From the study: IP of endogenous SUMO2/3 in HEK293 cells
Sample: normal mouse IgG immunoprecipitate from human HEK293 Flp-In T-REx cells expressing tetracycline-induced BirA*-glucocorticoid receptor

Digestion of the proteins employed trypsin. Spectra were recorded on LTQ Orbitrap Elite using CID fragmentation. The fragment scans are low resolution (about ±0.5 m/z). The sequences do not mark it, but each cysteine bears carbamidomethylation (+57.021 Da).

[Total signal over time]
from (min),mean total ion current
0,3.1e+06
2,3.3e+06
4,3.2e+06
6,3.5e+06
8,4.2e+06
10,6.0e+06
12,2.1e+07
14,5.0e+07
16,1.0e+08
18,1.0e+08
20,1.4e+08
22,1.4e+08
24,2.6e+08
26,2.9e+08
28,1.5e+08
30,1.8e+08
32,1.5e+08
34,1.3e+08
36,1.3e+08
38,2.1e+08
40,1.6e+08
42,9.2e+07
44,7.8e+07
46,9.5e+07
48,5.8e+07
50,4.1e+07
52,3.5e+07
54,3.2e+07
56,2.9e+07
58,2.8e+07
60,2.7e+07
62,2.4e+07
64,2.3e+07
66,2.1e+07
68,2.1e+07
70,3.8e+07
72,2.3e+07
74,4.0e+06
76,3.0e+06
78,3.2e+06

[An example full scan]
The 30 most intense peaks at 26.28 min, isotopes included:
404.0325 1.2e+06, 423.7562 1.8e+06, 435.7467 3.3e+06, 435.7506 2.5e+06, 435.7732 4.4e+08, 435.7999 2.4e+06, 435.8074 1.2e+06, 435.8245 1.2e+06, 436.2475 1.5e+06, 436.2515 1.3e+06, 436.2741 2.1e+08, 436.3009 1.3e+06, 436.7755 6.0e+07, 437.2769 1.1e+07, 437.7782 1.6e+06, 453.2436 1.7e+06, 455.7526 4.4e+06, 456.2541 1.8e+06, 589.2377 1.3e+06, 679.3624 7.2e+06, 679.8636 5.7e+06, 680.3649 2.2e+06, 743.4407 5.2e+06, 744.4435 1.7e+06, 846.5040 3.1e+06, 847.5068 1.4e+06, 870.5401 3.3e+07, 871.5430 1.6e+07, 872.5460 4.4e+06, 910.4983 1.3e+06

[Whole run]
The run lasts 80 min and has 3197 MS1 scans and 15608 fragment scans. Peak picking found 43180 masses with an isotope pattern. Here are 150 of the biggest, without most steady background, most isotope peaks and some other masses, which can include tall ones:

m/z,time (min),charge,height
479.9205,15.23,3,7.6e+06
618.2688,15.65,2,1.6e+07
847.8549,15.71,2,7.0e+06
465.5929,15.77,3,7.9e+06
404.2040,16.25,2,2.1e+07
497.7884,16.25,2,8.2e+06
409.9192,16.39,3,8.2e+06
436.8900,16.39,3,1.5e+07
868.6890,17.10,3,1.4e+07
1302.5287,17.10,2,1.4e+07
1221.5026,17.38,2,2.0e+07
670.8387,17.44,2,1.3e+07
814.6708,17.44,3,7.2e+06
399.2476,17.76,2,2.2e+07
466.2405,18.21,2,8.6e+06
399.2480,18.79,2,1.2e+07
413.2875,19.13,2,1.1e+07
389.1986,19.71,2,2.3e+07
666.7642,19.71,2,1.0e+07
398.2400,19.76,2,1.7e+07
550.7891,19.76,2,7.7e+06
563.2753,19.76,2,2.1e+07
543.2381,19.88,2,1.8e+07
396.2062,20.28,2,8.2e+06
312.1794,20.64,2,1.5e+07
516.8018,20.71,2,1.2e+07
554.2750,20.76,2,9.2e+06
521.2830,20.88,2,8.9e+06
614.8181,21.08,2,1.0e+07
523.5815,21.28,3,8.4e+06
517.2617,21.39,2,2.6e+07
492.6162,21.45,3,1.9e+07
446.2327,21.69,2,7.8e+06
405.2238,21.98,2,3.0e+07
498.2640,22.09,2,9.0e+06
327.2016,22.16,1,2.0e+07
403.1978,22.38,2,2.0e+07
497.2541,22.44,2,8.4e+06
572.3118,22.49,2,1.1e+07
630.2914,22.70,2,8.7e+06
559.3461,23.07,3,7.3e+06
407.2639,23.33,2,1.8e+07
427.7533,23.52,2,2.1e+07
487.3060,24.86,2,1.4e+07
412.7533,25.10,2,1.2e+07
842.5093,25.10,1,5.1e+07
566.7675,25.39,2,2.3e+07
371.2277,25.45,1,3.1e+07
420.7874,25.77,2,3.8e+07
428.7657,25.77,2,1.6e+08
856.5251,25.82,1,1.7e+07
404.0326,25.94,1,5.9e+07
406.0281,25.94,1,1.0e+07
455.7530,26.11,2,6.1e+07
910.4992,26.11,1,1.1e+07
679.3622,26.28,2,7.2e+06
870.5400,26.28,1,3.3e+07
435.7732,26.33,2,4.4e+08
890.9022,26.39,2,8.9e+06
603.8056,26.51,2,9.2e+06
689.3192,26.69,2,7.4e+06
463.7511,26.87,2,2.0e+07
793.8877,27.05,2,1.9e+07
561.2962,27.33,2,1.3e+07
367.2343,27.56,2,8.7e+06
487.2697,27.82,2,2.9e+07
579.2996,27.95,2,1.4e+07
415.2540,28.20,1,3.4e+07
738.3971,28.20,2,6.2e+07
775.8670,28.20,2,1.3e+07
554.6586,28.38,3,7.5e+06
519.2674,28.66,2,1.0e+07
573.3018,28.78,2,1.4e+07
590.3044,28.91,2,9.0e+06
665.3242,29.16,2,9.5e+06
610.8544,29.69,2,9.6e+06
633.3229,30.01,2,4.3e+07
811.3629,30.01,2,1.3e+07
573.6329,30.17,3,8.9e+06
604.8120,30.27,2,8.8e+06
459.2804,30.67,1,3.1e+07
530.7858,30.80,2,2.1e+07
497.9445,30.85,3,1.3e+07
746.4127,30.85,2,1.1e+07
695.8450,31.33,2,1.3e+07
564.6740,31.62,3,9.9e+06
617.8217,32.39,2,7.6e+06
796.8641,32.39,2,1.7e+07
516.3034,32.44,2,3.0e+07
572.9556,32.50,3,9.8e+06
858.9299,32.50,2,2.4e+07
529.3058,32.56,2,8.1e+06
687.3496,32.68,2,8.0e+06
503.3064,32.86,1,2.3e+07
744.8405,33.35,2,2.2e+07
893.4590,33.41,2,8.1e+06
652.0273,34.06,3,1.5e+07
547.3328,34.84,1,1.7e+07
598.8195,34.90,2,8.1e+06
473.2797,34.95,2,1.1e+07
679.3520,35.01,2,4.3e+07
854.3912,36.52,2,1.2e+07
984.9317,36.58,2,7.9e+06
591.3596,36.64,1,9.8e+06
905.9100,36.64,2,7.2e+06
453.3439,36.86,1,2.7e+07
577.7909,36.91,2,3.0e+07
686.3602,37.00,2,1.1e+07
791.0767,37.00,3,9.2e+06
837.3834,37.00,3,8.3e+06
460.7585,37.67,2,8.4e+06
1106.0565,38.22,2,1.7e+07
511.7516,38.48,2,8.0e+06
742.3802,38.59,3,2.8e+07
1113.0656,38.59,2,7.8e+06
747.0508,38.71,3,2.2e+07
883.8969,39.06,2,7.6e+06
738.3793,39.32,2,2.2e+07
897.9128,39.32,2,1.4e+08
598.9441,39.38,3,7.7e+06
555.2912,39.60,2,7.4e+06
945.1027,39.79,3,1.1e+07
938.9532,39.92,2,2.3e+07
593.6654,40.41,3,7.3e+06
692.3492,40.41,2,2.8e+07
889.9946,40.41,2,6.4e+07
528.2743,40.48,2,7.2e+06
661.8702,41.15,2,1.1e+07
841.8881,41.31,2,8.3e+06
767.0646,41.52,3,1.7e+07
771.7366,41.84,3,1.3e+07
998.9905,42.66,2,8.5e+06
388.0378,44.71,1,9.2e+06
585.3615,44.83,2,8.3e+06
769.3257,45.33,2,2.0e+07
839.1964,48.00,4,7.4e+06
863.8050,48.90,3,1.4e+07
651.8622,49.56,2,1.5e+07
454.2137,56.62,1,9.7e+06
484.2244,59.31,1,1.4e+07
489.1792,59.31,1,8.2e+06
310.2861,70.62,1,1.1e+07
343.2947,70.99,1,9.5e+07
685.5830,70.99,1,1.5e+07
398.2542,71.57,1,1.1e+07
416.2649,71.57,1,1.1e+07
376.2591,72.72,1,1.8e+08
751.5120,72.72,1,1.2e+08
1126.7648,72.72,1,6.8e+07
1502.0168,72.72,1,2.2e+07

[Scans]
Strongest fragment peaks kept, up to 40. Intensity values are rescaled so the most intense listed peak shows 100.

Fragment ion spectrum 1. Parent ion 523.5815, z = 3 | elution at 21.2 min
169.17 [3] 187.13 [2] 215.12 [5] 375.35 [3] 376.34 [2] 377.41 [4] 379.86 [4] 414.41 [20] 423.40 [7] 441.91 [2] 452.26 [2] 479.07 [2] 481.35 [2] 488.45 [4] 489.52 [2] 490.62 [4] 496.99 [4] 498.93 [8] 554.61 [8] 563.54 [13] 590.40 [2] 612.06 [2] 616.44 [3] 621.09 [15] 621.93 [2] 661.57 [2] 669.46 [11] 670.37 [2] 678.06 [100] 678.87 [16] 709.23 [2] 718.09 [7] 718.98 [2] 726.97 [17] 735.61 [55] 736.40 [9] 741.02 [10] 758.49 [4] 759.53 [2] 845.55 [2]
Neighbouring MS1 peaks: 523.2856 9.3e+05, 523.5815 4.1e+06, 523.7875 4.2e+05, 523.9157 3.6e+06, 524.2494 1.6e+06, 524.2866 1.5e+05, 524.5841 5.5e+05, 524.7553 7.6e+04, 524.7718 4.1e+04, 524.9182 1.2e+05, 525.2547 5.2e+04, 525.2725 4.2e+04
Peak assignments: b2 = 215.12; y3 = 375.35; y6++ = 377.41; y10+++ = 414.41; y7++ = 441.91; y4 = 488.45; y8++ = 498.93; y9++ = 563.54; y5 = 616.44; y10++ = 621.09; y11++ = 678.06; y12++ = 735.61
Proposed sequence: VDNDENEHQLSLR, 99%
Source protein: Nucleophosmin (NPM1, P06748)

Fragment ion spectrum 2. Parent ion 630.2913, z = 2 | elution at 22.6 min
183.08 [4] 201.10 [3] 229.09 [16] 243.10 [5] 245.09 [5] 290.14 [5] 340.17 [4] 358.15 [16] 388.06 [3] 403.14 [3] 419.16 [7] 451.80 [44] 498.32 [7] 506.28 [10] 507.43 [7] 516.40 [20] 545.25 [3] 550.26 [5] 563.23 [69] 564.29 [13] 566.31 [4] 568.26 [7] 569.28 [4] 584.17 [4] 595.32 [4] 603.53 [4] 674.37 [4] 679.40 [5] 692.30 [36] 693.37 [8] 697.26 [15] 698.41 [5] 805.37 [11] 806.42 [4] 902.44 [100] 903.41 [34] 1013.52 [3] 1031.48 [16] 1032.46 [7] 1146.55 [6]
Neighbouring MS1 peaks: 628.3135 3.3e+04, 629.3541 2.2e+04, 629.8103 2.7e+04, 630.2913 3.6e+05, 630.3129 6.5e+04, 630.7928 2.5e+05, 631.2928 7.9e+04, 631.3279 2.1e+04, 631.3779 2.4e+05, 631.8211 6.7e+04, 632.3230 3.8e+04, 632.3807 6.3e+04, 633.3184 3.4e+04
Peak assignments: a2 = 201.10; b2 = 229.09; y2 = 290.14; b3-H2O = 340.17; b3 = 358.15; y7++ = 403.14; y3 = 419.16; y8++ = 451.80; y4 = 506.28; y9++ = 516.40; y5-H2O = 545.25; b5-H2O = 550.26; y5 = 563.23; y5 iso1 = 564.29; b5 = 568.26; b5 iso1 = 569.28; y6-H2O = 674.37; b6-H2O = 679.40; y6 = 692.30; y6 iso1 = 693.37; b6 = 697.26; b6 iso1 = 698.41; y7 = 805.37; y7 iso1 = 806.42; y8 = 902.44; y8 iso1 = 903.41; y9-H2O = 1013.52; y9 = 1031.48; y9 iso1 = 1032.46; y10 = 1146.55
Proposed sequence: IDEPLEGSEDR, 99%
Source protein: Heterogeneous nuclear ribonucleoprotein K (HNRNPK, P61978)

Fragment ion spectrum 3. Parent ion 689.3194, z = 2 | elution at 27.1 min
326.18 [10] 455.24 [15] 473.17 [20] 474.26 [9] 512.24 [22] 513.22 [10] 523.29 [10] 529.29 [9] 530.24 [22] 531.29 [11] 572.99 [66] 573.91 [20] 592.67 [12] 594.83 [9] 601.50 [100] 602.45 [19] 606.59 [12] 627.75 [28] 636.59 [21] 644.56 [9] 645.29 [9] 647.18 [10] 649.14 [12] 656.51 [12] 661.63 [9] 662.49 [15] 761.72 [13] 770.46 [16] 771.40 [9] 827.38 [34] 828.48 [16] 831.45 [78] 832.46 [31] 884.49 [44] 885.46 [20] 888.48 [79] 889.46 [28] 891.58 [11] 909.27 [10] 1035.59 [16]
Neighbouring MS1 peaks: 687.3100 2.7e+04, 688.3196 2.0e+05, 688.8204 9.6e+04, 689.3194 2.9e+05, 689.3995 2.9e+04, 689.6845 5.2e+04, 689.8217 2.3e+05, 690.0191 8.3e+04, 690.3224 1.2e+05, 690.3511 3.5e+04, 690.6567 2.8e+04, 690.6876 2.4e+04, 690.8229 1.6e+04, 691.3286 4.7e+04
Peak assignments: b5-NH3 = 326.18; b6-NH3 = 473.17; y4 = 523.29; b7-H2O = 529.29; b7-NH3 = 530.24; y8 = 831.45; y8 iso1 = 832.46; y9 = 888.48; y9 iso1 = 889.46; y10 = 1035.59
Proposed sequence: GGGGNFGPGPGSNFR, 90%
Source protein: Heterogeneous nuclear ribonucleoproteins A2/B1 (HNRNPA2B1, P22626)

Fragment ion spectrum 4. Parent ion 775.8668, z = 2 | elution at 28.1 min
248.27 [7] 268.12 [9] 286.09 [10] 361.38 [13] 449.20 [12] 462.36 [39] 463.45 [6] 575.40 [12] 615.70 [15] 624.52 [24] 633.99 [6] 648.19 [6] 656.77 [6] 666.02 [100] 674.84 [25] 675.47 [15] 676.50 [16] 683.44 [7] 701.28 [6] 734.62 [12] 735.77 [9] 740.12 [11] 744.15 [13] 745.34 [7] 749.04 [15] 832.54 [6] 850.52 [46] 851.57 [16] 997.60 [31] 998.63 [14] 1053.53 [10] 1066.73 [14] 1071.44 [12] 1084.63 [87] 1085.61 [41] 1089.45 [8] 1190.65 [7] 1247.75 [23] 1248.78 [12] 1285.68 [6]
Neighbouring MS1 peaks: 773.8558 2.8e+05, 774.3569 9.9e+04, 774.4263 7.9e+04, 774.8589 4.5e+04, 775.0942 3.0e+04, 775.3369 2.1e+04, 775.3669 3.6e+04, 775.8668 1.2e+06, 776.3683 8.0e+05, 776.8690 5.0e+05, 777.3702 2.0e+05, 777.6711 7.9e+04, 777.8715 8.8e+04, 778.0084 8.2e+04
Peak assignments: y2 = 248.27; b3-H2O = 286.09; y3 = 361.38; b4-H2O = 449.20; y4 = 462.36; y4 iso1 = 463.45; y5 = 575.40; y11++ = 624.52; y12-H2O++ = 666.02; y12++ = 674.84; y6 = 676.50; b6-H2O = 683.44; b6 = 701.28; y8-H2O = 832.54; y8 = 850.52; y8 iso1 = 851.57; y9 = 997.60; y9 iso1 = 998.63; b10-H2O = 1071.44; y10 = 1084.63; y10 iso1 = 1085.61; b10 = 1089.45; b11 = 1190.65; y11 = 1247.75; y11 iso1 = 1248.78; b12-H2O = 1285.68
Proposed sequence: DSTYSM[+15.9949]SSTLTLTK, 99%

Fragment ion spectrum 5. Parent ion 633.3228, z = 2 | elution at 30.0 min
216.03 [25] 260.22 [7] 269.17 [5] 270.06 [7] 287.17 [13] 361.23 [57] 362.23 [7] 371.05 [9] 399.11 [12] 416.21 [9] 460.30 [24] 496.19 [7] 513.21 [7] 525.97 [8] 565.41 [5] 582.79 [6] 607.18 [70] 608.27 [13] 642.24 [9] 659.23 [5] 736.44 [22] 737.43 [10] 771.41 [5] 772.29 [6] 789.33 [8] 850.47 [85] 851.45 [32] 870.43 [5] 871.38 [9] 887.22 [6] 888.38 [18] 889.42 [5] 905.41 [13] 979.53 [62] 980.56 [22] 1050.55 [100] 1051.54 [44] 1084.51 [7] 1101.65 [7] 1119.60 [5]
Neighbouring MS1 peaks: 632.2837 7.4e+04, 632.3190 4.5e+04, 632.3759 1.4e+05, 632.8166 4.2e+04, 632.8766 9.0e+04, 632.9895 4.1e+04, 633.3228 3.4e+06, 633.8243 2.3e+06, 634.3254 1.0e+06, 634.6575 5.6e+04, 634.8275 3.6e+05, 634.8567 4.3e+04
Peak assignments: b2 = 216.03; y2 = 260.22; b3-H2O = 269.17; b3-NH3 = 270.06; b3 = 287.17; y3 = 361.23; y3 iso1 = 362.23; b4-NH3 = 399.11; b4 = 416.21; y4 = 460.30; b5-NH3 = 513.21; y9++ = 525.97; y10++ = 582.79; b6-NH3 = 642.24; b6 = 659.23; y6 = 736.44; y6 iso1 = 737.43; b7-NH3 = 789.33; y7 = 850.47; y7 iso1 = 851.45; b8-NH3 = 888.38; b8-NH3 iso1 = 889.42; b8 = 905.41; y8 = 979.53; y8 iso1 = 980.56; y9 = 1050.55; y9 iso1 = 1051.54; b10-H2O = 1101.65; b10 = 1119.60
Proposed sequence: TNAENEFVTIK, 99%
Source protein: Keratin, type II cytoskeletal 1 (KRT1, P04264) (or a close relative), a common contaminant

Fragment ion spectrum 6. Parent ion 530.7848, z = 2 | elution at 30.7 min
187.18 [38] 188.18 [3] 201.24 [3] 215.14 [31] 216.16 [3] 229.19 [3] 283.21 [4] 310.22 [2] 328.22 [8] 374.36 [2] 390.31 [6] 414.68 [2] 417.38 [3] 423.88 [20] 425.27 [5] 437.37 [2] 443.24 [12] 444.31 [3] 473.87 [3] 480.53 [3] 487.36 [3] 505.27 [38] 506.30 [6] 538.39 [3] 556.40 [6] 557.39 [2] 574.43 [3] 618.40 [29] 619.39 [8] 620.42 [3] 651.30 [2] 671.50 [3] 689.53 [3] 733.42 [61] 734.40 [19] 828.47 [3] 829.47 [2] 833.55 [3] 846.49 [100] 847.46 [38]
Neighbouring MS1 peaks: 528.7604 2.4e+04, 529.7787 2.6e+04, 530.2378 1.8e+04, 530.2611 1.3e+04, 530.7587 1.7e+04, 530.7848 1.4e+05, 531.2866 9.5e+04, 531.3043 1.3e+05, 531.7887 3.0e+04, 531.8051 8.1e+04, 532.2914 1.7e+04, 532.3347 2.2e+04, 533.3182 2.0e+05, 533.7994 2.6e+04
Peak assignments: a2 = 187.18; b2 = 215.14; b3-H2O = 310.22; b3 = 328.22; y3 = 390.31; y7++ = 423.88; b4-H2O = 425.27; b4 = 443.24; b4 iso1 = 444.31; y4-H2O = 487.36; y4 = 505.27; y4 iso1 = 506.30; b5-H2O = 538.39; b5 = 556.40; b5 iso1 = 557.39; y5 = 618.40; y5 iso1 = 619.39; b6 = 671.50; y6 = 733.42; y6 iso1 = 734.40; y7-H2O = 828.47; y7 = 846.49; y7 iso1 = 847.46
Proposed sequence: TLLDIDNTR, 99%
Source protein: Keratin, type I cytoskeletal 9 (KRT9, P35527) (or a close relative), a common contaminant

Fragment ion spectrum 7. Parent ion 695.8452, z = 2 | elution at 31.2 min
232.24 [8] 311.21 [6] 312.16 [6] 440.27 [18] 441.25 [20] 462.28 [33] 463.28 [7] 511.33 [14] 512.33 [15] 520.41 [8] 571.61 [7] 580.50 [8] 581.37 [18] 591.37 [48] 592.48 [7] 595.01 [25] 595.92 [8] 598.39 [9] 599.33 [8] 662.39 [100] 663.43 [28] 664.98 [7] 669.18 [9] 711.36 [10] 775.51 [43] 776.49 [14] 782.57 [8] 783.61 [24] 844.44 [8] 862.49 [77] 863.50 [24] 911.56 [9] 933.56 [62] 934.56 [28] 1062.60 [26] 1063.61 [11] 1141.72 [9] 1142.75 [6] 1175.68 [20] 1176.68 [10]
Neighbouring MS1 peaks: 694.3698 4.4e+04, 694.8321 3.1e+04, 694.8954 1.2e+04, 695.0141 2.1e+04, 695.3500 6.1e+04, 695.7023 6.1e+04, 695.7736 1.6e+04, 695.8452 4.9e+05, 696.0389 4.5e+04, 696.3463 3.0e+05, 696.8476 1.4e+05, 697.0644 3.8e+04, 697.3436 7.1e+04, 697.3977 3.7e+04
Peak assignments: y2 = 232.24; b3-H2O = 311.21; b4-H2O = 440.27; b4-NH3 = 441.25; y4 = 462.28; y4 iso1 = 463.28; b5-H2O = 511.33; b5-NH3 = 512.33; y5 = 591.37; y5 iso1 = 592.48; b6-H2O = 598.39; y6 = 662.39; y6 iso1 = 663.43; b7-H2O = 711.36; y7 = 775.51; y7 iso1 = 776.49; b8-H2O = 782.57; y8-H2O = 844.44; y8 = 862.49; y8 iso1 = 863.50; b9-H2O = 911.56; y9 = 933.56; y9 iso1 = 934.56; y10 = 1062.60; y10 iso1 = 1063.61; b11-H2O = 1141.72; y11 = 1175.68; y11 iso1 = 1176.68
Proposed sequence: QSLEASLAETEGR, 99%
Source protein: Keratin, type I cytoskeletal 10 (KRT10, P13645) (or a close relative), a common contaminant

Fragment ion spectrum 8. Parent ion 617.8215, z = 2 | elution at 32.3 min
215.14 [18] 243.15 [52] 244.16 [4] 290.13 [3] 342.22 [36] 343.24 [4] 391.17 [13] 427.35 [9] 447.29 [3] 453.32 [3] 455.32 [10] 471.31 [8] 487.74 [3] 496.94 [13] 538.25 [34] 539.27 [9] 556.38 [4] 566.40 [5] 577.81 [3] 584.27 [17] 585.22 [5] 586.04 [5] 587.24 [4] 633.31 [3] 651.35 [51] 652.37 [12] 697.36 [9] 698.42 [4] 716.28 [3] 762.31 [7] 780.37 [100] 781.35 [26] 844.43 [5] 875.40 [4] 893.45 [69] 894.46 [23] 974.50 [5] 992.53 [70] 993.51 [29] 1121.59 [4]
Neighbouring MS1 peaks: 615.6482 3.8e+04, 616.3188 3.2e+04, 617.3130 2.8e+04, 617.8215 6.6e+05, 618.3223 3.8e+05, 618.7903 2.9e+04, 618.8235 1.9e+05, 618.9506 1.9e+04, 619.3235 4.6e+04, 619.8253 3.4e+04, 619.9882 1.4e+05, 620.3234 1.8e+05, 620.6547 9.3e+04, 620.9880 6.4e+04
Peak assignments: a2 = 215.14; b2 = 243.15; y2 = 290.13; b3 = 342.22; y3 = 391.17; a4 = 427.35; y7++ = 447.29; b4 = 455.32; y8-H2O++ = 487.74; y8++ = 496.94; y4 = 538.25; y4 iso1 = 539.27; a5 = 556.38; b5-H2O = 566.40; b5 = 584.27; b5 iso1 = 585.22; y5-H2O = 633.31; y5 = 651.35; y5 iso1 = 652.37; b6 = 697.36; b6 iso1 = 698.42; y6-H2O = 762.31; y6 = 780.37; y6 iso1 = 781.35; b7 = 844.43; y7-H2O = 875.40; y7 = 893.45; y7 iso1 = 894.46; y8-H2O = 974.50; y8 = 992.53; y8 iso1 = 993.51; y9 = 1121.59
Proposed sequence: IEVIEIM[+15.9949]TDR, 99%
Source protein: Heterogeneous nuclear ribonucleoprotein A1 (HNRNPA1, P09651) (or a close relative)

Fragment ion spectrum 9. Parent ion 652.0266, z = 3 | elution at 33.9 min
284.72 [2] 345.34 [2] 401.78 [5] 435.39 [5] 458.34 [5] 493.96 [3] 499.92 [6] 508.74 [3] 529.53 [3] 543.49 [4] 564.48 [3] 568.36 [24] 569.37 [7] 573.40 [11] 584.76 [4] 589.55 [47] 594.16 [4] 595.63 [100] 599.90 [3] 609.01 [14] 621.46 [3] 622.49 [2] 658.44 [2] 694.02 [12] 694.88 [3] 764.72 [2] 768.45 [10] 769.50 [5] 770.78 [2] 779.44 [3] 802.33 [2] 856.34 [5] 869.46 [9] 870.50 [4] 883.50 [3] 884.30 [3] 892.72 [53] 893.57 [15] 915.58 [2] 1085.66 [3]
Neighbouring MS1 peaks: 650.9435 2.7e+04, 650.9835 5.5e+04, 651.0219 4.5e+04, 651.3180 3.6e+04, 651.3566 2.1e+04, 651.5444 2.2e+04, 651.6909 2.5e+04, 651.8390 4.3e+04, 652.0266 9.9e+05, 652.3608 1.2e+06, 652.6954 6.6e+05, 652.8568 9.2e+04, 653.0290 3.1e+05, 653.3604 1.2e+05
Peak assignments: y5++ = 284.72; y8++ = 435.39; b10++ = 543.49; y5 = 568.36; y5 iso1 = 569.37; y16+++ = 595.63; y6-H2O = 621.46; b12++ = 658.44; b13++ = 694.02; y7 = 768.45; y7 iso1 = 769.50; y14++ = 779.44; y8 = 869.46; y8 iso1 = 870.50; y16++ = 892.72; b10 = 1085.66
Proposed sequence: VAPEEHPVLLTEAPLNPK, 90%
Source protein: Actin, cytoplasmic 2 (ACTG1, P63261) (or a close relative)

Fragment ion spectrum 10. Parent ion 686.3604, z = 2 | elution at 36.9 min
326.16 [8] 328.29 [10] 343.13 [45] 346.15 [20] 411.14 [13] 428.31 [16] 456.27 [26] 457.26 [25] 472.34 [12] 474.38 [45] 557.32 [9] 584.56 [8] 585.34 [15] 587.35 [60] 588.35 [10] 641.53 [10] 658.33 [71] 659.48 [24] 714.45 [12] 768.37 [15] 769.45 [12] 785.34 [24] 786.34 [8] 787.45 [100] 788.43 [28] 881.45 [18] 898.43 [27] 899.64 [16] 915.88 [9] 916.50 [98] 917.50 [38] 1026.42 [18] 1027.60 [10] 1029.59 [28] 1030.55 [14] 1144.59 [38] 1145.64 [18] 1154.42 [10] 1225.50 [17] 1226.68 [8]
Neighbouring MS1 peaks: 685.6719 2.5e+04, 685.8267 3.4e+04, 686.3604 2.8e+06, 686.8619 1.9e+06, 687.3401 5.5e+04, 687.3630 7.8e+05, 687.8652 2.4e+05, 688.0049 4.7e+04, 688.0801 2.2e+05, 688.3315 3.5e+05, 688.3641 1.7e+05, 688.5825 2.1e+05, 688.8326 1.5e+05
Peak assignments: b3-NH3 = 326.16; y3-H2O = 328.29; b3 = 343.13; y3 = 346.15; a4 = 428.31; b4 = 456.27; y4 = 474.38; a5 = 557.32; b5 = 585.34; y5 = 587.35; y5 iso1 = 588.35; y6 = 658.33; y6 iso1 = 659.48; b6 = 714.45; b7-NH3 = 768.37; b7 = 785.34; b7 iso1 = 786.34; y7 = 787.45; y7 iso1 = 788.43; b8-NH3 = 881.45; b8 = 898.43; y8 = 916.50; y8 iso1 = 917.50; b9 = 1026.42; b9 iso1 = 1027.60; y9 = 1029.59; y9 iso1 = 1030.55; y10 = 1144.59; y10 iso1 = 1145.64; b11 = 1225.50; b11 iso1 = 1226.68
Proposed sequence: LNDLEEALQQAK, 99%
Source protein: Keratin, type II cytoskeletal 2 epidermal (KRT2, P35908) (or a close relative), a common contaminant

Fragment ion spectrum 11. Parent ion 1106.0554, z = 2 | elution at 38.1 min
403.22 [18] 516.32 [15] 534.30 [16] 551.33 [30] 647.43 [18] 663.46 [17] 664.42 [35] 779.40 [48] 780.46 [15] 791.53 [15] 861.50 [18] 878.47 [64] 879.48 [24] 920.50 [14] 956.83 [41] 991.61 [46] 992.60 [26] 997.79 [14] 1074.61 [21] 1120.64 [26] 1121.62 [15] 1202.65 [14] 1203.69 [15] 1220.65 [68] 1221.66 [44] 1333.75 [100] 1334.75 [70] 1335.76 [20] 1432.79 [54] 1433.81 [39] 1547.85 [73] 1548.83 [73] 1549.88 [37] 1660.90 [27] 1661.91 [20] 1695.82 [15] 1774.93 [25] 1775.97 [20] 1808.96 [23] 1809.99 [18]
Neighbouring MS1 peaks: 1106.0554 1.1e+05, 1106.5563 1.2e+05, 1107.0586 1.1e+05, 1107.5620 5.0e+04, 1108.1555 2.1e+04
Peak assignments: y4 = 403.22; y5 = 516.32; b5-NH3 = 534.30; b5 = 551.33; b6-NH3 = 647.43; y6 = 663.46; b6 = 664.42; b7 = 779.40; b7 iso1 = 780.46; y7 = 791.53; b8-NH3 = 861.50; b8 = 878.47; b8 iso1 = 879.48; y8 = 920.50; y17++ = 956.83; b9 = 991.61; b9 iso1 = 992.60; b18++ = 997.79; y10-NH3 = 1074.61; b10 = 1120.64; b10 iso1 = 1121.62; y11-H2O = 1202.65; y11-NH3 = 1203.69; y11 = 1220.65; y11 iso1 = 1221.66; y12 = 1333.75; y12 iso1 = 1334.75; y13 = 1432.79; y13 iso1 = 1433.81; y14 = 1547.85; y15 = 1660.90; y15 iso1 = 1661.91; b15 = 1695.82; y16 = 1774.93; y16 iso1 = 1775.97; b16 = 1808.96; b16 iso1 = 1809.99
Proposed sequence: LGEHNIDVLEGNEQFINAAK, 99%
Source protein: Trypsin (P00761, Sus scrofa), a common contaminant

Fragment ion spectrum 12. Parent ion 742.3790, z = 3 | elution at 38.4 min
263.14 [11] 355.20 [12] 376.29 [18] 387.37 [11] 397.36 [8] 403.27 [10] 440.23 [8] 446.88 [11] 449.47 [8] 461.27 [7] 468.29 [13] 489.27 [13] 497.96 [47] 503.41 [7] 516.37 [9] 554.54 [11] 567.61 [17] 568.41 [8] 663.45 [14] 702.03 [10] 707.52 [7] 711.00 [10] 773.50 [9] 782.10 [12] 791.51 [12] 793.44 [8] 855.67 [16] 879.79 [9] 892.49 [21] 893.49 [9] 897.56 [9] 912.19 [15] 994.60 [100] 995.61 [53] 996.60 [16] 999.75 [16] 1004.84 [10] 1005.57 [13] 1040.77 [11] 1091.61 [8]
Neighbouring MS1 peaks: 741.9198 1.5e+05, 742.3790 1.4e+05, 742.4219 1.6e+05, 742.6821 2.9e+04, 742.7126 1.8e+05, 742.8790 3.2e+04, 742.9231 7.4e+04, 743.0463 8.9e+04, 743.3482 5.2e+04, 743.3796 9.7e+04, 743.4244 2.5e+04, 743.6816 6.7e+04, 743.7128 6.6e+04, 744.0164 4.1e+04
Peak assignments: b7++ = 397.36; y4 = 403.27; b8++ = 446.88; b9++ = 503.41; y5 = 516.37; y6 = 663.45; y7-H2O or b14-NH3++ = 773.50; b14++ = 782.10; y7 = 791.51; b7 = 793.44; b15++ = 855.67; b8 = 892.49; b8 iso1 = 893.49; b16++ = 912.19; b18++ = 1004.84; b9 = 1005.57; y10 = 1091.61
Proposed sequence: LGEHNIEVLEGNEQFINAAK, 90%
Source protein: Serine protease 1 (PRSS1, P07477) (or a close relative)

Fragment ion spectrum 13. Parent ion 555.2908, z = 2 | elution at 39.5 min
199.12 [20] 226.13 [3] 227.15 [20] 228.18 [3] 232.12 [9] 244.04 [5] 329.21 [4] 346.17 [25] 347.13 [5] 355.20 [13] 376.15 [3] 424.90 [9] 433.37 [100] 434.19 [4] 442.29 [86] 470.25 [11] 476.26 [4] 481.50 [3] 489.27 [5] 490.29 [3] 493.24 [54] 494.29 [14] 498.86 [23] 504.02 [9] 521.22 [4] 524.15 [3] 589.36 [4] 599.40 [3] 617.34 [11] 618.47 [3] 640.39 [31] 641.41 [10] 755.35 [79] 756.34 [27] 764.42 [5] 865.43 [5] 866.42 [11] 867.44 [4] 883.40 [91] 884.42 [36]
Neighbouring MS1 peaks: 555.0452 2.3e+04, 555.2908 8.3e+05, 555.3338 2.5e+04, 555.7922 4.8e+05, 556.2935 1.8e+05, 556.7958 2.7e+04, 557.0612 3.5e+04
Peak assignments: a2 = 199.12; b2 = 227.15; y2 = 232.12; y3-NH3 = 329.21; y3 = 346.17; b3 = 355.20; y7-H2O++ = 433.37; y7++ = 442.29; b4 = 470.25; y4-NH3 = 476.26; y4 = 493.24; y4 iso1 = 494.29; y8++ = 498.86; a5 = 589.36; b5-H2O = 599.40; b5 = 617.34; b5 iso1 = 618.47; y5 = 640.39; y5 iso1 = 641.41; y6 = 755.35; y6 iso1 = 756.34; b6 = 764.42; y7-H2O = 865.43; y7-NH3 = 866.42; y7-NH3 iso1 = 867.44; y7 = 883.40; y7 iso1 = 884.42
Proposed sequence: LLQDFFNGR, 99%
Source protein: Heat shock 70 kDa protein 1A (HSPA1A, P0DMV8)

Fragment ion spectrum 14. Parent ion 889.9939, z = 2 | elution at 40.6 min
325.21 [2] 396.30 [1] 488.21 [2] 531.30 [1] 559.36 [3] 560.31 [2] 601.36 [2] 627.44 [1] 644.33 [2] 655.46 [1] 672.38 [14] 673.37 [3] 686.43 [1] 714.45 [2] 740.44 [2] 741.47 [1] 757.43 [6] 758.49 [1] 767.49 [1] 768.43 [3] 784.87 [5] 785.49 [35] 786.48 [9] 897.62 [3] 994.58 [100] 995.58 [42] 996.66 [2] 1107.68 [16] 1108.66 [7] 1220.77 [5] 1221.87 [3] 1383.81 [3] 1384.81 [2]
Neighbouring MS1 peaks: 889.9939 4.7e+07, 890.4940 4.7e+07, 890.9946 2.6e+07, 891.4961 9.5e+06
Peak assignments: b4 = 396.30; b5 = 559.36; b6 = 672.38; b6 iso1 = 673.37; y6-NH3 = 686.43; a7 = 757.43; b7-H2O = 767.49; b7-NH3 = 768.43; b7 = 785.49; b7 iso1 = 786.48; y8 = 897.62; y9 = 994.58; y9 iso1 = 995.58; y10 = 1107.68; y10 iso1 = 1108.66; y11 = 1220.77; y11 iso1 = 1221.87; y12 = 1383.81; y12 iso1 = 1384.81
Proposed sequence: APQVYILPPPAEQLSR, 90%

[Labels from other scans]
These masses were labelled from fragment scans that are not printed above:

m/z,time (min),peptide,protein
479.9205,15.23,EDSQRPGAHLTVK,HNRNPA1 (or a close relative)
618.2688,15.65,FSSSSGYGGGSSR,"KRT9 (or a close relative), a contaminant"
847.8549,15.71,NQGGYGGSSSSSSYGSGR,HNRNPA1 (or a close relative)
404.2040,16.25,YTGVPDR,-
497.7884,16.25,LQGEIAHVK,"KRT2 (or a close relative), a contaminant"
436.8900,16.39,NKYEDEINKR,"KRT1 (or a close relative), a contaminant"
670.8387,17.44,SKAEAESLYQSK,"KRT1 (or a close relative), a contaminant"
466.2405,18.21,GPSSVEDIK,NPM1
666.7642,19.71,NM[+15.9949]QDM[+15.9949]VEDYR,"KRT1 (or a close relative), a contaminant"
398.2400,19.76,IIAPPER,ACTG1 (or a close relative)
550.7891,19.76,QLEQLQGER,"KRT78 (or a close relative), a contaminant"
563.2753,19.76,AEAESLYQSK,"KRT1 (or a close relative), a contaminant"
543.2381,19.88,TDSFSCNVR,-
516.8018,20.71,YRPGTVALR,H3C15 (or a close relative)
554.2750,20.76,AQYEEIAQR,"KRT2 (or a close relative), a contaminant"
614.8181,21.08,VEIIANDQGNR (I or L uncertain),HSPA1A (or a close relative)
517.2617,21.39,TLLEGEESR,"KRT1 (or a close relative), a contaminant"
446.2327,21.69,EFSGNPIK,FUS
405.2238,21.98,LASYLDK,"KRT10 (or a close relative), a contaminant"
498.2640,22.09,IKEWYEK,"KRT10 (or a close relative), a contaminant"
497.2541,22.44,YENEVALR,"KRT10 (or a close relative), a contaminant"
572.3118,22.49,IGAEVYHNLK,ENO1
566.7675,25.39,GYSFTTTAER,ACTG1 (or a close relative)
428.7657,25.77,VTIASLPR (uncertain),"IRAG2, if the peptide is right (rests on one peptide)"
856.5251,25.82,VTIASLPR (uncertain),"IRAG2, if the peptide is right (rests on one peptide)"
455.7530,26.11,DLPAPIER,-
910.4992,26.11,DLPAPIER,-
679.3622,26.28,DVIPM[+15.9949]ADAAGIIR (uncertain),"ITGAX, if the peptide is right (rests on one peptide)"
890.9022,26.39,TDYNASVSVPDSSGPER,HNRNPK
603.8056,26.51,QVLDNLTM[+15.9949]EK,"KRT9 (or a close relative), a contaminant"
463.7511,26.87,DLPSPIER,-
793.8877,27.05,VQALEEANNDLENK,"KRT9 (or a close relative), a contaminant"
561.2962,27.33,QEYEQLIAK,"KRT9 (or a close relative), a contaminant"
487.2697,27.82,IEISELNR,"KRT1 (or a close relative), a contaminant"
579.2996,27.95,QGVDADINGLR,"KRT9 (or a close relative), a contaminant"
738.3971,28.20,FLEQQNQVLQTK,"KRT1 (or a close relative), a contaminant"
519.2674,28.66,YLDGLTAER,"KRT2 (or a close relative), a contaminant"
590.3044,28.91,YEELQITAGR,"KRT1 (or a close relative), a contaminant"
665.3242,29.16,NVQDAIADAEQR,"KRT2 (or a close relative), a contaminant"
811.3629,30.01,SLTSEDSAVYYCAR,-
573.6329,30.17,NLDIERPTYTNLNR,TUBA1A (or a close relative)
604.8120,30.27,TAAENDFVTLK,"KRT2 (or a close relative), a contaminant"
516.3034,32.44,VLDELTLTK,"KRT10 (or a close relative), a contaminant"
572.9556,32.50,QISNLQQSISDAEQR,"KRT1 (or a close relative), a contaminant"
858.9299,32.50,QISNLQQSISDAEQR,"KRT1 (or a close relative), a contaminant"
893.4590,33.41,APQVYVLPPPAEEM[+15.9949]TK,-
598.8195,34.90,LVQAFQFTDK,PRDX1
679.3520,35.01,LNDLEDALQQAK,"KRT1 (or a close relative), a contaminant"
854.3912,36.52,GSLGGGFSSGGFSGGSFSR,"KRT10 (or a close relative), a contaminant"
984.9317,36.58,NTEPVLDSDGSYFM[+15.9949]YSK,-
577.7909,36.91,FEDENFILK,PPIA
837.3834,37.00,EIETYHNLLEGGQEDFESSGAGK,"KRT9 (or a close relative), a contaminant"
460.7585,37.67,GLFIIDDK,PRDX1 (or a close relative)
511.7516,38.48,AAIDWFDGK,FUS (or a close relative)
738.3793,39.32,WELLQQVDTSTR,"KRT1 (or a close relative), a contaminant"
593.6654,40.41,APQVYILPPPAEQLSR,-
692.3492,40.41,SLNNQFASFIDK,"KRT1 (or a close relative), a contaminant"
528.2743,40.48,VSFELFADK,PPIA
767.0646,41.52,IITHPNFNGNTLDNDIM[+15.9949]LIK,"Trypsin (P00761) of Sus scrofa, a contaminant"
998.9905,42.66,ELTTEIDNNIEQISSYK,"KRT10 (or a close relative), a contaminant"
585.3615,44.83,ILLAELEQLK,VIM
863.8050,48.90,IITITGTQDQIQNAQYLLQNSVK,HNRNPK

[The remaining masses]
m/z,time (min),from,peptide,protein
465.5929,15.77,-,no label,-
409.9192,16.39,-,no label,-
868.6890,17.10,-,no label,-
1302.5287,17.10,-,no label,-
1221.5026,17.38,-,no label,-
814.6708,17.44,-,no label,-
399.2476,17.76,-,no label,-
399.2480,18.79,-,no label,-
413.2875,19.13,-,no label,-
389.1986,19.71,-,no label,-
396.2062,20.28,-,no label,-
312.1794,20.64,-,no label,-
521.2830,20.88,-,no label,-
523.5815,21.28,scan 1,VDNDENEHQLSLR,NPM1
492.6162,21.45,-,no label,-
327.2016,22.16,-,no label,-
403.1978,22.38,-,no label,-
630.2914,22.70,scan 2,IDEPLEGSEDR,HNRNPK
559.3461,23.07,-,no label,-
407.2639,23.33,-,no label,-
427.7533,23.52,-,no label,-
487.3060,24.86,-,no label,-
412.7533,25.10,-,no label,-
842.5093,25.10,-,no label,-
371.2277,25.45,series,"likely an ethoxylated polymer, one of a series with steps of C2H4O",-
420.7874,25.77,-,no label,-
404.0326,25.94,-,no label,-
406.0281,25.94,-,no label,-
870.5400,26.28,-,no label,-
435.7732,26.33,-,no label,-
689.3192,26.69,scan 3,GGGGNFGPGPGSNFR,HNRNPA2B1
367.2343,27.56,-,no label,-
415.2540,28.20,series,"likely an ethoxylated polymer, one of a series with steps of C2H4O",-
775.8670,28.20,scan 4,DSTYSM[+15.9949]SSTLTLTK,-
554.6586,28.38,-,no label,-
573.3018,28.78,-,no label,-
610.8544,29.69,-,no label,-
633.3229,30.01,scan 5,TNAENEFVTIK,"KRT1 (or a close relative), a contaminant"
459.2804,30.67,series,"likely an ethoxylated polymer, one of a series with steps of C2H4O",-
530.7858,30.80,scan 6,TLLDIDNTR,"KRT9 (or a close relative), a contaminant"
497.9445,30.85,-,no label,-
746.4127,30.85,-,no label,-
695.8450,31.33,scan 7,QSLEASLAETEGR,"KRT10 (or a close relative), a contaminant"
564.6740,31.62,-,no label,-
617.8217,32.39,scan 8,IEVIEIM[+15.9949]TDR,HNRNPA1 (or a close relative)
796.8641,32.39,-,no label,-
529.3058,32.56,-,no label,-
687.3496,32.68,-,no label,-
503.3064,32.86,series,"likely an ethoxylated polymer, one of a series with steps of C2H4O",-
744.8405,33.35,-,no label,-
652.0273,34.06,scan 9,VAPEEHPVLLTEAPLNPK,ACTG1 (or a close relative)
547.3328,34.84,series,"likely an ethoxylated polymer, one of a series with steps of C2H4O",-
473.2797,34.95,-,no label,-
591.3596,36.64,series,"likely an ethoxylated polymer, one of a series with steps of C2H4O",-
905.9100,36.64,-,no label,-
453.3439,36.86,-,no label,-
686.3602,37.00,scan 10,LNDLEEALQQAK,"KRT2 (or a close relative), a contaminant"
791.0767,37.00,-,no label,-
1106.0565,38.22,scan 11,LGEHNIDVLEGNEQFINAAK,"Trypsin (P00761) of Sus scrofa, a contaminant"
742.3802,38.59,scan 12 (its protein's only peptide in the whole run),LGEHNIEVLEGNEQFINAAK,PRSS1 (or a close relative) (rests on one peptide)
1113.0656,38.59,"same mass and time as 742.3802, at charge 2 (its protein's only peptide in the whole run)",LGEHNIEVLEGNEQFINAAK,PRSS1 (or a close relative) (rests on one peptide)
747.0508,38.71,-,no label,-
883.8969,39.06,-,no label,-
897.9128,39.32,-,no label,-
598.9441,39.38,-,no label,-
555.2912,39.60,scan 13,LLQDFFNGR,HSPA1A
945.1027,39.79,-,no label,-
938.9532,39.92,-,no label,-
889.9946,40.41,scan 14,APQVYILPPPAEQLSR,-
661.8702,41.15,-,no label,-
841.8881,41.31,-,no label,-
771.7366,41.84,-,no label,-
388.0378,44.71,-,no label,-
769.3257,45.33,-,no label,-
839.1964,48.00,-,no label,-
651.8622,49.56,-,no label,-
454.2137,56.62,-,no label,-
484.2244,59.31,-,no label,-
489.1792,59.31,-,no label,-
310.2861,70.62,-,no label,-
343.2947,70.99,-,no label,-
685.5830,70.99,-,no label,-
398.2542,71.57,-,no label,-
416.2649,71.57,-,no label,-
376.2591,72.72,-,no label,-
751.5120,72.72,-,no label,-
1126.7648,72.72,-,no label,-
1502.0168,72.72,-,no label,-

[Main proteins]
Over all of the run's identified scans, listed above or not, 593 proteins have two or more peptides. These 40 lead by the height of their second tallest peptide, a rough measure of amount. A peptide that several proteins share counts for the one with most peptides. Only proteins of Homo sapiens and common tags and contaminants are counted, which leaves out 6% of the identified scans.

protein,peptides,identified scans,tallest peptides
"Trypsin (P00761, Sus scrofa), a common contaminant",19,43,2.2e+08 5.8e+07 4.7e+07
"Keratin, type II cytoskeletal 1 (KRT1, P04264), a common contaminant",46,112,6.2e+07 4.3e+07 4.3e+07
"Keratin, type I cytoskeletal 10 (KRT10, P13645), a common contaminant",35,61,3.0e+07 3.0e+07 3.0e+07
"Keratin, type I cytoskeletal 9 (KRT9, P35527), a common contaminant",34,73,2.1e+07 1.9e+07 1.6e+07
"Actin, cytoplasmic 2 (ACTG1, P63261)",23,51,2.3e+07 1.7e+07 1.5e+07
"Keratin, type II cytoskeletal 2 epidermal (KRT2, P35908), a common contaminant",34,52,1.1e+07 1.1e+07 1.0e+07
"Histone H3.2 (H3C15, Q71DI3) (or a close relative)",2,3,1.2e+07 1.1e+07
"Heat shock 70 kDa protein 1A (HSPA1A, P0DMV8)",29,49,1.8e+07 1.0e+07 7.4e+06
"Heterogeneous nuclear ribonucleoprotein K (HNRNPK, P61978)",18,35,1.4e+07 8.9e+06 8.7e+06
"Peroxiredoxin-1 (PRDX1, Q06830)",12,20,9.4e+06 8.4e+06 8.1e+06
"Nucleophosmin (NPM1, P06748)",8,19,8.6e+06 8.4e+06 3.0e+06
"Tubulin alpha-1A chain (TUBA1A, Q71U36) (or a close relative)",22,35,8.9e+06 7.8e+06 7.7e+06
"RNA-binding protein FUS (FUS, P35637)",14,24,8.0e+06 7.8e+06 6.9e+06
"Heterogeneous nuclear ribonucleoprotein A1 (HNRNPA1, P09651)",21,35,7.6e+06 7.6e+06 7.0e+06
"Peptidyl-prolyl cis-trans isomerase A (PPIA, P62937)",19,30,3.0e+07 7.2e+06 6.0e+06
"Alpha-enolase (ENO1, P06733)",21,34,1.1e+07 6.5e+06 5.2e+06
"Creatine kinase B-type (CKB, P12277)",15,32,6.5e+06 6.2e+06 4.5e+06
"Vimentin (VIM, P08670)",30,43,8.3e+06 5.5e+06 4.6e+06
"Heat shock protein HSP 90-beta (HSP90AB1, P08238)",35,48,8.9e+06 5.3e+06 4.1e+06
"Elongation factor 1-alpha 1 (EEF1A1, P68104) (or a close relative)",13,17,5.4e+06 5.1e+06 2.0e+06
"Heterogeneous nuclear ribonucleoproteins A2/B1 (HNRNPA2B1, P22626)",12,23,7.4e+06 4.9e+06 4.6e+06
"Tubulin beta chain (TUBB, P07437)",28,52,5.2e+06 4.8e+06 4.4e+06
"Heterogeneous nuclear ribonucleoprotein H (HNRNPH1, P31943)",16,28,4.8e+06 4.4e+06 2.4e+06
"Ubiquitin-ribosomal protein eL40 fusion protein (UBA52, P62987) (or a close relative)",4,5,4.5e+06 4.1e+06 1.3e+06
"Heterogeneous nuclear ribonucleoprotein D-like (HNRNPDL, O14979)",13,19,5.1e+06 3.6e+06 2.9e+06
"Histone H2B type 1-D (H2BC5, P58876) (or a close relative)",6,9,2.0e+07 3.3e+06 2.8e+06
"Keratin, type II cytoskeletal 5 (KRT5, P13647), a common contaminant",14,17,3.3e+06 3.0e+06 2.5e+06
"Glyceraldehyde-3-phosphate dehydrogenase (GAPDH, P04406)",11,17,4.0e+06 2.8e+06 2.5e+06
"Heat shock cognate 71 kDa protein (HSPA8, P11142)",24,36,4.4e+06 2.7e+06 2.4e+06
"Keratin, type I cytoskeletal 16 (KRT16, P08779), a common contaminant",24,26,4.6e+06 2.7e+06 2.7e+06
"L-lactate dehydrogenase B chain (LDHB, P07195)",12,18,3.2e+06 2.7e+06 2.6e+06
"Thioredoxin-dependent peroxide reductase, mitochondrial (PRDX3, P30048)",9,12,3.1e+06 2.3e+06 2.1e+06
"Keratin, type II cytoskeletal 6A (KRT6A, P02538), a common contaminant",23,31,2.2e+06 2.2e+06 1.4e+06
"Heat shock protein HSP 90-alpha (HSP90AA1, P07900)",18,20,2.2e+06 2.2e+06 2.0e+06
"Splicing factor, proline- and glutamine-rich (SFPQ, P23246)",13,19,3.4e+06 2.2e+06 1.3e+06
"Heterogeneous nuclear ribonucleoprotein A3 (HNRNPA3, P51991)",12,21,2.6e+06 2.1e+06 1.9e+06
"Peroxiredoxin-4 (PRDX4, Q13162)",9,13,3.3e+06 2.1e+06 1.0e+06
"Heterogeneous nuclear ribonucleoprotein A/B (HNRNPAB, Q99729)",9,12,5.0e+06 2.0e+06 1.6e+06
"Histone H4 (H4C1, P62805)",6,10,2.2e+06 2.0e+06 1.3e+06
"Elongation factor 2 (EEF2, P13639)",30,35,1.9e+06 1.9e+06 1.5e+06